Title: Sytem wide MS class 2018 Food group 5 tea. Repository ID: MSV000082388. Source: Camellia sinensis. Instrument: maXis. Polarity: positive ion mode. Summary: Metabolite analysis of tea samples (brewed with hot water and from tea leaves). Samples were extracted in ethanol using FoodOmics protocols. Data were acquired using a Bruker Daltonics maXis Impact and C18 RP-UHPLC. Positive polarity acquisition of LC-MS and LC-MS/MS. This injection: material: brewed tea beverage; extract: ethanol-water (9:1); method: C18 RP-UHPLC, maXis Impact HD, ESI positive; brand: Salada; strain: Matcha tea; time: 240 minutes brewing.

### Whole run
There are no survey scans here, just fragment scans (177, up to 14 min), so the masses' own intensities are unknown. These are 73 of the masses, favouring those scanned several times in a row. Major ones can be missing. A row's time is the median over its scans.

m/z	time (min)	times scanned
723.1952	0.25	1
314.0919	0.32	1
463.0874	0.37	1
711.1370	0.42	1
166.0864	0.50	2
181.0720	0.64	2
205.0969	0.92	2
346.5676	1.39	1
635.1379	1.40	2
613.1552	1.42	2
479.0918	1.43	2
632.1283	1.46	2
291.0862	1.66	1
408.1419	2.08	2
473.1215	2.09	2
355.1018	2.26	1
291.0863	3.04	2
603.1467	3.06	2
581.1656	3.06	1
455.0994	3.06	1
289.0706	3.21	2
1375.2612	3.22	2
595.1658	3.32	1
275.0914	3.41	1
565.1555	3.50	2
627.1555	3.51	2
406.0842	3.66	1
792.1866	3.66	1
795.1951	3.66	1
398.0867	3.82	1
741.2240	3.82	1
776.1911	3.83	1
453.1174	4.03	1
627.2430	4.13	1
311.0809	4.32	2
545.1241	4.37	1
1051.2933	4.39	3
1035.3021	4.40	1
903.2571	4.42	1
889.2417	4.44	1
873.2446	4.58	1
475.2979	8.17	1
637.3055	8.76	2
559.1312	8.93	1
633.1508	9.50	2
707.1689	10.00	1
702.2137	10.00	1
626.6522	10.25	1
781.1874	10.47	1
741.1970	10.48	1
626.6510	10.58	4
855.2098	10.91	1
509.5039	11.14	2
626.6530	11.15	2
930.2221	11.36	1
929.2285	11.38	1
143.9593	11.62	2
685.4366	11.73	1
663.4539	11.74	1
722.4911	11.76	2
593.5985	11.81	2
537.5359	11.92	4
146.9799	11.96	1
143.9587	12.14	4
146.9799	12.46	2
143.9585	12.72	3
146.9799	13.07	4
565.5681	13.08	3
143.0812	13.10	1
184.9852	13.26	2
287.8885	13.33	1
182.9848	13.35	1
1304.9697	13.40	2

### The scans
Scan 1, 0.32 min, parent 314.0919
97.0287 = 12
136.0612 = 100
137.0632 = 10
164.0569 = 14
[M+H]+ of C11H15N5O4S, probably 5'-Deoxy-5'-(methylsulfinyl)adenosine, C[S+]([O-])CC1OC(n2cnc3c(N)ncnc32)C(O)C1O. Class: 5'-deoxyribonucleosides.
Ranked candidates for C11H15N5O4S [M+H]+:
- 5'-Deoxy-5'-(methylsulfinyl)adenosine, C[S+]([O-])CC1OC(n2cnc3c(N)ncnc32)C(O)C1O (0.70)
- none of these (0.30)
Peak assignments:
- m/z 97.0287 C5H5O2+
- m/z 164.0569 C6H6N5O+

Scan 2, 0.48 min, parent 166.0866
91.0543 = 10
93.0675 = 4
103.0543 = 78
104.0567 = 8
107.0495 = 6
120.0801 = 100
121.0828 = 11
Putatively Phenylalanine (C9H11NO2, [M+H]+): NC(Cc1ccccc1)C(=O)O. Class: Carboxylic acids and derivatives.
Peak assignments:
- m/z 91.0543 C7H7+ benzyl/tropylium
- m/z 103.0543 C8H7+
- m/z 107.0495 C7H7O+
- m/z 120.0801 C8H10N+ phenylalanine immonium

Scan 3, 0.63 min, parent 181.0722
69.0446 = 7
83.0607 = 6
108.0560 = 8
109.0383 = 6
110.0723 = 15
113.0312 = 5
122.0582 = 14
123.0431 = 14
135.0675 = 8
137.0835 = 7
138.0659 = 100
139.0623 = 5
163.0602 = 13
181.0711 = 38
Level 2: Theobromine | C7H8N4O2 | [M+H]+ | Cn1cnc2c1c(=O)[nH]c(=O)n2C. Compound class: Organoheterocyclic compounds > Imidazopyrimidines.
Peak assignments:
- m/z 69.0446 C3H5N2+
- m/z 83.0607 C4H7N2+
- m/z 108.0560 C5H6N3+
- m/z 122.0582 C5H6N4+•
- m/z 138.0659 C6H8N3O+
- m/z 181.0711 precursor

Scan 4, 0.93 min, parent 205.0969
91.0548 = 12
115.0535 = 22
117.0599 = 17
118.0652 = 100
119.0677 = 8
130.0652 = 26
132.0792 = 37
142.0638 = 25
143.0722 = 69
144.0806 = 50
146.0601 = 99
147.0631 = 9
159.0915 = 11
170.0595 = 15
C11H12N2O2, seen as [M+H]+. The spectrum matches Tryptophan, NC(Cc1c[nH]c2ccccc12)C(=O)O (MSI level 2). Compound class: Organoheterocyclic compounds > Indoles and derivatives.
Peak assignments:
- m/z 91.0548 C7H7+
- m/z 115.0535 C9H7+
- m/z 118.0652 C8H8N+
- m/z 130.0652 C9H8N+ indolylmethyl (quinolinium)
- m/z 143.0722 C10H9N+•
- m/z 144.0806 C10H10N+
- m/z 146.0601 C9H8NO+
- m/z 159.0915 C10H11N2+ tryptophan immonium
- m/z 170.0595 C11H8NO+

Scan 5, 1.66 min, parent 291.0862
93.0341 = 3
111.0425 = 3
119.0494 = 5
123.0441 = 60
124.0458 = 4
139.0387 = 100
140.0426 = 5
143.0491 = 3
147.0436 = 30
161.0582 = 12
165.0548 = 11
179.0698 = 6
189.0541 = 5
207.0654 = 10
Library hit: epicatechin; C15H14O6; [M+H]+; c1(O)cc(C2Oc3cc(O)cc(O)c3CC2O)ccc1O. The spectrum does not separate it from 3`,4,4`,5,7-Pentahydroxyflavan (Oc1cc(O)c2c(c1)OC(c1ccc(O)c(O)c1)CC2O). Belongs to Phenylpropanoids and polyketides > Flavonoids.
Peak assignments:
- m/z 119.0494 C8H7O+
- m/z 123.0441 C7H7O2+
- m/z 139.0387 C7H7O3+
- m/z 143.0491 C10H7O+
- m/z 147.0436 C9H7O2+
- m/z 165.0548 C9H9O3+
- m/z 179.0698 C10H11O3+
- m/z 189.0541 C11H9O3+
- m/z 207.0654 C11H11O4+

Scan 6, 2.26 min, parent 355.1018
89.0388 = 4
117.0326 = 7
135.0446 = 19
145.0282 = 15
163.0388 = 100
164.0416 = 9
[M+H]+ of Chlorogenic Acid (C16H18O9); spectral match. C1C(O)C(O)C(OC(=O)C=Cc2ccc(O)c(O)c2)CC1(O)C(=O)O The isomer Cryptochlorogenic acid (O=C(C=Cc1ccc(O)c(O)c1)OC1C(O)CC(O)(C(=O)O)CC1O) fits about as well. Compound class: Organic oxygen compounds / Organooxygen compounds.
Peak assignments:
- m/z 89.0388 C7H5+
- m/z 117.0326 C8H5O+
- m/z 135.0446 C8H7O2+
- m/z 145.0282 C9H5O2+
- m/z 163.0388 C9H7O3+

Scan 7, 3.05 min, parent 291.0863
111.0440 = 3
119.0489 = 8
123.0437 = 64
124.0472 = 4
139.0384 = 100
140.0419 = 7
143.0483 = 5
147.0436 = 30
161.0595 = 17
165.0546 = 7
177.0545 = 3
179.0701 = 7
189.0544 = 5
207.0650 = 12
Putatively epicatechin (C15H14O6, [M+H]+): Oc1cc(O)c2c(c1)OC(c1ccc(O)c(O)c1)C(O)C2 The isomer 3`,4,4`,5,7-Pentahydroxyflavan (Oc1cc(O)c2c(c1)OC(c1ccc(O)c(O)c1)CC2O) fits about as well. (Flavonoids).
Peak assignments:
- m/z 111.0440 C6H7O2+
- m/z 119.0489 C8H7O+
- m/z 123.0437 C7H7O2+
- m/z 139.0384 C7H7O3+
- m/z 143.0483 C10H7O+
- m/z 147.0436 C9H7O2+
- m/z 161.0595 C10H9O2+
- m/z 165.0546 C9H9O3+
- m/z 177.0545 C10H9O3+
- m/z 179.0701 C10H11O3+
- m/z 189.0544 C11H9O3+
- m/z 207.0650 C11H11O4+

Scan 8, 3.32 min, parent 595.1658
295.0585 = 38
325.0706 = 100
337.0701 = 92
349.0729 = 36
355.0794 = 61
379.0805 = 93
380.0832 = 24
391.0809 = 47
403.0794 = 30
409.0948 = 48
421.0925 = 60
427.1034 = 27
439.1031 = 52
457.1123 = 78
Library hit: Vicenin 2; C27H30O15; [M+H]+; O=c1cc(-c2ccc(O)cc2)oc2c(C3OC(CO)C(O)C(O)C3O)c(O)c(C3OC(CO)C(O)C(O)C3O)c(O)c12. Could also be 5,7-dihydroxy-3-(4-hydroxyphenyl)-6,8-bis[3,4,5-trihydroxy-6-(hydroxymethyl)oxan-2-yl]chromen-4-one (O=c1c(-c2ccc(O)cc2)coc2c(C3OC(CO)C(O)C(O)C3O)c(O)c(C3OC(CO)C(O)C(O)C3O)c(O)c12). Class: Phenylpropanoids and polyketides > Flavonoids.
Peak assignments:
- m/z 325.0706 C18H13O6+
- m/z 337.0701 C19H13O6+
- m/z 427.1034 C22H19O9+
- m/z 457.1123 C23H21O10+

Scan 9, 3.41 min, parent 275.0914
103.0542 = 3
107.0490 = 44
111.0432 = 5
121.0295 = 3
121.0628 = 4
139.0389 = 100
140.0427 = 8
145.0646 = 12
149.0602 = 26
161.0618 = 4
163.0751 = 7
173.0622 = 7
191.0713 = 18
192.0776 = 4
Level 2: Afzelechin | C15H14O5 | [M+H]+ | Oc1ccc(C2Oc3cc(O)cc(O)c3CC2O)cc1. Belongs to Phenylpropanoids and polyketides / Flavonoids.
Peak assignments:
- m/z 103.0542 C8H7+
- m/z 107.0490 C7H7O+ hydroxybenzyl
- m/z 111.0432 C6H7O2+
- m/z 139.0389 C7H7O3+
- m/z 145.0646 C10H9O+
- m/z 149.0602 C9H9O2+
- m/z 163.0751 C10H11O2+

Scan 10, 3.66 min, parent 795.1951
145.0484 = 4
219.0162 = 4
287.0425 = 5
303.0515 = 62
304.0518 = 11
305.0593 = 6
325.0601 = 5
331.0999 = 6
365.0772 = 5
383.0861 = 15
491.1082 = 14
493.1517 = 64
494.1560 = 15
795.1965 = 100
Ion C33H40NaO21+, likely [M+Na]+ of C33H40O21; structure open. Class: Flavonoids.
Ranked candidates for C33H40O21 [M+Na]+:
- quercetin-3-O-glc-1-3-rham-1-6-glucoside, CC1OC(OCC2OC(Oc3c(-c4ccc(O)c(O)c4)oc4cc(O)cc(O)c4c3=O)C(O)C(O)C2O)C(O)C(OC2OC(CO)C(O)C(O)C2O)C1O (0.11)
- Quercetin 3-O-glucosylrutinoside, CC1OC(OCC2OC(Oc3c(-c4ccc(O)c(O)c4)oc4cc(O)cc(O)c4c3=O)C(O)C(O)C2O)C(O)C(O)C1OC1OC(CO)C(O)C(O)C1O (0.04)
- none of these (0.85)
Peak assignments:
- m/z 145.0484 C6H9O4+
- m/z 331.0999 C12H20NaO9+
- m/z 491.1082 C12H27O20+
- m/z 493.1517 C18H30NaO14+
- m/z 795.1965 precursor

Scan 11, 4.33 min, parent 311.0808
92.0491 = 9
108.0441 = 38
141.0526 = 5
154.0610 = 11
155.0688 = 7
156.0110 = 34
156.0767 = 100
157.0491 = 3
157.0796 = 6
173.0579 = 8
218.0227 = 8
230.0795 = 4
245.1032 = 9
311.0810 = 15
[M+H]+ of C12H14N4O4S, probably Sulfadimethoxine, COc1cc(NS(=O)(=O)c2ccc(N)cc2)nc(OC)n1. Class: Benzene and substituted derivatives.
Ranked candidates for C12H14N4O4S [M+H]+:
- Sulfadimethoxine, COc1cc(NS(=O)(=O)c2ccc(N)cc2)nc(OC)n1 (0.79)
- sulphamoprine, COc1cc(OC)nc(NS(=O)(=O)c2ccc(N)cc2)n1 (0.09)
- Sulfadoxine, COc1ncnc(NS(=O)(=O)c2ccc(N)cc2)c1OC (0.05)
- none of these (0.07)
Peak assignments:
- m/z 92.0491 C6H6N+
- m/z 108.0441 C6H6NO+
- m/z 154.0610 C6H8N3O2+
- m/z 156.0110 C6H6NO2S+
- m/z 156.0767 C6H10N3O2+
- m/z 218.0227 C6H8N3O4S+
- m/z 245.1032 C12H13N4O2+
- m/z 311.0810 precursor

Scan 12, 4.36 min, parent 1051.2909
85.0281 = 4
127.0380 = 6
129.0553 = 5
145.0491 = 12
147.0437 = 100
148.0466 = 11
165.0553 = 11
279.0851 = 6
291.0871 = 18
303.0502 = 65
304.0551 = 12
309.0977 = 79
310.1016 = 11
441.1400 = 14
Ion C47H55O27+, likely [M+H]+ of C47H54O27; structure open. Class: Flavonoids.
Ranked candidates for C47H54O27 [M+H]+:
- Camelliquercetiside A, CC1OC(OCC2OC(Oc3c(-c4ccc(O)c(O)c4)oc4cc(O)cc(O)c4c3=O)C(OC(=O)C=Cc3ccc(O)cc3)C(OC3OCC(O)C(O)C3O)C2O)C(O)C(OC2OC(CO)C(O)C(O)C2O)C1O (0.11)
- none of these (0.89)
Peak assignments:
- m/z 85.0281 C4H5O2+
- m/z 127.0380 C6H7O3+
- m/z 129.0553 C6H9O3+
- m/z 145.0491 C6H9O4+
- m/z 147.0437 C9H7O2+
- m/z 165.0553 C9H9O3+
- m/z 279.0851 C14H15O6+
- m/z 291.0871 C15H15O6+
- m/z 303.0502 C15H11O7+
- m/z 309.0977 C15H17O7+
- m/z 441.1400 C20H25O11+

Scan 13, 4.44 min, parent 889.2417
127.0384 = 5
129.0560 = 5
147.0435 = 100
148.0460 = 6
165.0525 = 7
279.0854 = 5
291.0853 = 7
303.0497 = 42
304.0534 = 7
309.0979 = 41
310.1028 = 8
[M+H]+ of camelliquercetiside C (C41H44O22); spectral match. CC1OC(OCC2OC(Oc3c(-c4ccc(O)c(O)c4)oc4cc(O)cc(O)c4c3=O)C(OC(=O)C=Cc3ccc(O)cc3)C(OC3OCC(O)C(O)C3O)C2O)C(O)C(O)C1O No standard was run, so an isomer is possible. Belongs to Flavonoids.
Peak assignments:
- m/z 127.0384 C6H7O3+
- m/z 147.0435 C9H7O2+
- m/z 279.0854 C14H15O6+
- m/z 291.0853 C15H15O6+
- m/z 303.0497 C15H11O7+

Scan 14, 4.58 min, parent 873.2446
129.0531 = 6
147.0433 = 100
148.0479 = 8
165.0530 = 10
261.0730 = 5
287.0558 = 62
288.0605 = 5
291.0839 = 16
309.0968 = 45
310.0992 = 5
[M+H]+, C41H44O21, CC1OC(OCC2OC(Oc3c(-c4ccc(O)cc4)oc4cc(O)cc(O)c4c3=O)C(OC(=O)C=Cc3ccc(O)cc3)C(OC3OCC(O)C(O)C3O)C2O)C(O)C(O)C1O, camellikaempferoside A [level 2] Isomers are not excluded. Belongs to Phenylpropanoids and polyketides > Flavonoids.
Peak assignments:
- m/z 147.0433 C9H7O2+
- m/z 287.0558 C15H11O6+
- m/z 309.0968 C15H17O7+

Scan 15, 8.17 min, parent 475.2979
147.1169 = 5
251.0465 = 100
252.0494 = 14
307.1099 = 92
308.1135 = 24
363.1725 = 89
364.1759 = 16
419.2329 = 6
Ion C28H44O4P+, likely [M+H]+ of C28H43O4P; structure open. Class: Organic phosphoric acids and derivatives.
Peak assignments:
- m/z 147.1169 C11H15+
- m/z 251.0465 C12H12O4P+
- m/z 307.1099 C16H20O4P+
- m/z 363.1725 C20H28O4P+
- m/z 419.2329 C24H36O4P+

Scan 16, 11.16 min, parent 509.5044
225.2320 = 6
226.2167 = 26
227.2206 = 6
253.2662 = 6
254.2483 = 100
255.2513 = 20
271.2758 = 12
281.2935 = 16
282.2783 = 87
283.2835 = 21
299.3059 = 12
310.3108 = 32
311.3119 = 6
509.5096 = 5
Tentatively N-[2-(tetradecanoylamino)ethyl]hexadecanamide, CCCCCCCCCCCCCCCC(=O)NCCNC(=O)CCCCCCCCCCCCC or a related isomer (C32H64N2O2, [M+H]+). Class: Fatty Acyls.
Peak assignments:
- m/z 225.2320 C14H29N2+
- m/z 226.2167 C14H28NO+
- m/z 254.2483 C16H32NO+
- m/z 282.2783 C18H36NO+
- m/z 299.3059 C18H39N2O+
- m/z 310.3108 C20H40NO+
- m/z 509.5096 precursor

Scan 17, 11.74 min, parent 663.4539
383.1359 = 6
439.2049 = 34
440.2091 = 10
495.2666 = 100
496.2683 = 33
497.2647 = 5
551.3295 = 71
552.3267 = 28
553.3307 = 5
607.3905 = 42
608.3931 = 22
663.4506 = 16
Neutral formula C42H63O4P ([M+H]+); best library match Tris(2,4-di-tert-butylphenyl)phosphate, SMILES CC(C)(C)c1ccc(OP(=O)(Oc2ccc(C(C)(C)C)cc2C(C)(C)C)Oc2ccc(C(C)(C)C)cc2C(C)(C)C)c(C(C)(C)C)c1. Class: Organic phosphoric acids and derivatives.
Peak assignments:
- m/z 495.2666 C30H40O4P+
- m/z 551.3295 C34H48O4P+
- m/z 607.3905 C38H56O4P+
- m/z 663.4506 precursor

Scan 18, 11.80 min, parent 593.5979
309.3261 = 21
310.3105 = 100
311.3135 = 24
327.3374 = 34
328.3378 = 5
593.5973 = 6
[M+H]+ of C38H76N2O2; probably CCCCCCCCCCCCCCCCCC(=O)NCCNC(=O)CCCCCCCCCCCCCCCCC or a near isomer. Class: Fatty Acyls.
Peak assignments:
- m/z 309.3261 C20H41N2+
- m/z 310.3105 C20H40NO+
- m/z 327.3374 C20H43N2O+
- m/z 593.5973 precursor

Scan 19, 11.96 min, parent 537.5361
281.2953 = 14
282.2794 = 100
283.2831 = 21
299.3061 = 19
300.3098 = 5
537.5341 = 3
Tentatively N-[2-(hexadecanoylamino)ethyl]hexadecanamide, CCCCCCCCCCCCCCCC(=O)NCCNC(=O)CCCCCCCCCCCCCCC or a related isomer (C34H68N2O2, [M+H]+). Class: Fatty Acyls.
Peak assignments:
- m/z 281.2953 C18H37N2+
- m/z 282.2794 C18H36NO+
- m/z 299.3061 C18H39N2O+
- m/z 537.5341 precursor

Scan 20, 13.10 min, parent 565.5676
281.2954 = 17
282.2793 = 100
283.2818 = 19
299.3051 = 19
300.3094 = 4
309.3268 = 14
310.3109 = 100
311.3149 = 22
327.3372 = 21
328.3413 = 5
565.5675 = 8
[M+H]+ of C36H72N2O2; probably N-[2-(hexadecanoylamino)ethyl]octadecanamide, CCCCCCCCCCCCCCCCCC(=O)NCCNC(=O)CCCCCCCCCCCCCCC or a near isomer. Class: Fatty Acyls.
Peak assignments:
- m/z 281.2954 C18H37N2+
- m/z 282.2793 C18H36NO+
- m/z 299.3051 C18H39N2O+
- m/z 309.3268 C20H41N2+
- m/z 310.3109 C20H40NO+
- m/z 327.3372 C20H43N2O+
- m/z 565.5675 precursor

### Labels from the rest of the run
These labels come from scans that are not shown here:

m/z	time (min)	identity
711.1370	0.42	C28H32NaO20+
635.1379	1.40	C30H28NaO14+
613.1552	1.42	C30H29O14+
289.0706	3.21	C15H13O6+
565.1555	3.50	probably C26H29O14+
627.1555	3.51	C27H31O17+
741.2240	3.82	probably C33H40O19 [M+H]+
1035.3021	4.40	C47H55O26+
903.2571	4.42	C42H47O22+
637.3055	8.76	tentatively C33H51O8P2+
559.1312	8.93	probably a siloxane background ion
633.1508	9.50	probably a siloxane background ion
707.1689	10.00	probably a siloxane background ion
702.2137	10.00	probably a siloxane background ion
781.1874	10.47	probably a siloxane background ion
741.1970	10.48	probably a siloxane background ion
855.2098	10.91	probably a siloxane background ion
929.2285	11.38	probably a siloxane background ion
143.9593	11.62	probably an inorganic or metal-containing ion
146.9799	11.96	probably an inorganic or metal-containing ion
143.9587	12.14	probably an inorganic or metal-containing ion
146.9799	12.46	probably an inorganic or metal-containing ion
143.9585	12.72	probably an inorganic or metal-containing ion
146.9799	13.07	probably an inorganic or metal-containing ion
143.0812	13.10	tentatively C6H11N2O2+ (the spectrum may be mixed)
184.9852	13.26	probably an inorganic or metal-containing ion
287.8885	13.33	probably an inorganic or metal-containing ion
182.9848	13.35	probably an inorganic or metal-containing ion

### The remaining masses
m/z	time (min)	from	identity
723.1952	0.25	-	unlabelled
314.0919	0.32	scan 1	likely 5'-Deoxy-5'-(methylsulfinyl)adenosine, C11H15N5O4S [M+H]+
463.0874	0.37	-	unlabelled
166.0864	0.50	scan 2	putatively Phenylalanine, C9H11NO2 [M+H]+
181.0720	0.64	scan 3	putatively Theobromine, C7H8N4O2 [M+H]+
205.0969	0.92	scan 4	putatively Tryptophan, C11H12N2O2 [M+H]+
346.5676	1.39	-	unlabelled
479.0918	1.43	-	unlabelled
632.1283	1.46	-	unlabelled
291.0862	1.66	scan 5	putatively epicatechin or an isomer, C15H14O6 [M+H]+
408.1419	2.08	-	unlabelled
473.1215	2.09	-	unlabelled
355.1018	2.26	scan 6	putatively Chlorogenic Acid or an isomer, C16H18O9 [M+H]+
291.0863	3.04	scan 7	putatively epicatechin or an isomer, C15H14O6 [M+H]+
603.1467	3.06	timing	probably [2M+Na]+ of the molecule that gives 291.0863 (putatively epicatechin or an isomer)
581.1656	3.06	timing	probably [2M+H]+ of the molecule that gives 291.0863 (putatively epicatechin or an isomer)
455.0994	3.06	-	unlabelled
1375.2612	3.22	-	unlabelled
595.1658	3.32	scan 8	putatively Vicenin 2 or an isomer, C27H30O15 [M+H]+
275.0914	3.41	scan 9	putatively Afzelechin, C15H14O5 [M+H]+
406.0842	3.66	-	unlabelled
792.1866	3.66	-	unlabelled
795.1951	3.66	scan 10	probably C33H40O21 [M+Na]+
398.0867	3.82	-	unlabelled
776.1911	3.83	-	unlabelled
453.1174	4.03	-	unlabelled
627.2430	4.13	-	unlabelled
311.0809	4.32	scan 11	likely Sulfadimethoxine, C12H14N4O4S [M+H]+, often an added standard
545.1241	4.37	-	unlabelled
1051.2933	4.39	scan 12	probably C47H54O27 [M+H]+
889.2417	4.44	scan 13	putatively camelliquercetiside C or an isomer, C41H44O22 [M+H]+
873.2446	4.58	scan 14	putatively camellikaempferoside A or an isomer, C41H44O21 [M+H]+
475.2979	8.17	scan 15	probably C28H43O4P [M+H]+
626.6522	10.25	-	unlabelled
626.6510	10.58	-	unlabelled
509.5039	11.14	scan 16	tentatively N-[2-(tetradecanoylamino)ethyl]hexadecanamide or an isomer, C32H64N2O2 [M+H]+, usually a lab contaminant
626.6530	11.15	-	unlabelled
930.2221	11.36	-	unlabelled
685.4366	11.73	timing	probably [M+Na]+ of the molecule that gives 663.4539 (putatively Tris(2,4-di-tert-butylphenyl)phosphate), usually a lab contaminant
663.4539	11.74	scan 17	putatively Tris(2,4-di-tert-butylphenyl)phosphate, C42H63O4P [M+H]+, usually a lab contaminant
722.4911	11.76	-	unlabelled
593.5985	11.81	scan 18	likely CCCCCCCCCCCCCCCCCC(=O)NCCNC(=O)CCCCCCCCCCCCCCCCC or an isomer, C38H76N2O2 [M+H]+, usually a lab contaminant
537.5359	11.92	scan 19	tentatively N-[2-(hexadecanoylamino)ethyl]hexadecanamide or an isomer, C34H68N2O2 [M+H]+, usually a lab contaminant
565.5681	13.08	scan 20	likely N-[2-(hexadecanoylamino)ethyl]octadecanamide or an isomer, C36H72N2O2 [M+H]+, usually a lab contaminant
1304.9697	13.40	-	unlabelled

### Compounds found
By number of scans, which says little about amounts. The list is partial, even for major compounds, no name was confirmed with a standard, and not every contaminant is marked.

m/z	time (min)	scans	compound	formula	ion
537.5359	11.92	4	tentatively N-[2-(hexadecanoylamino)ethyl]hexadecanamide or an isomer, usually a lab contaminant	C34H68N2O2	[M+H]+
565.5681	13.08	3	likely N-[2-(hexadecanoylamino)ethyl]octadecanamide or an isomer, usually a lab contaminant	C36H72N2O2	[M+H]+
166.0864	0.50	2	putatively Phenylalanine	C9H11NO2	[M+H]+
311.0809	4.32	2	likely Sulfadimethoxine, often an added standard	C12H14N4O4S	[M+H]+
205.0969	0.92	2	putatively Tryptophan	C11H12N2O2	[M+H]+
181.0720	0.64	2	putatively Theobromine	C7H8N4O2	[M+H]+
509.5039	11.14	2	tentatively N-[2-(tetradecanoylamino)ethyl]hexadecanamide or an isomer, usually a lab contaminant	C32H64N2O2	[M+H]+
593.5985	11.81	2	likely CCCCCCCCCCCCCCCCCC(=O)NCCNC(=O)CCCCCCCCCCCCCCCCC or an isomer, usually a lab contaminant	C38H76N2O2	[M+H]+
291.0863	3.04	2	putatively epicatechin or an isomer	C15H14O6	[M+H]+
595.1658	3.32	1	putatively Vicenin 2 or an isomer	C27H30O15	[M+H]+
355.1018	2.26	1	putatively Chlorogenic Acid or an isomer	C16H18O9	[M+H]+
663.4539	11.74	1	putatively Tris(2,4-di-tert-butylphenyl)phosphate, usually a lab contaminant	C42H63O4P	[M+H]+
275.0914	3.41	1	putatively Afzelechin	C15H14O5	[M+H]+
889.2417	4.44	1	putatively camelliquercetiside C or an isomer	C41H44O22	[M+H]+
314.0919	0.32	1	likely 5'-Deoxy-5'-(methylsulfinyl)adenosine	C11H15N5O4S	[M+H]+
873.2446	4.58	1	putatively camellikaempferoside A or an isomer	C41H44O21	[M+H]+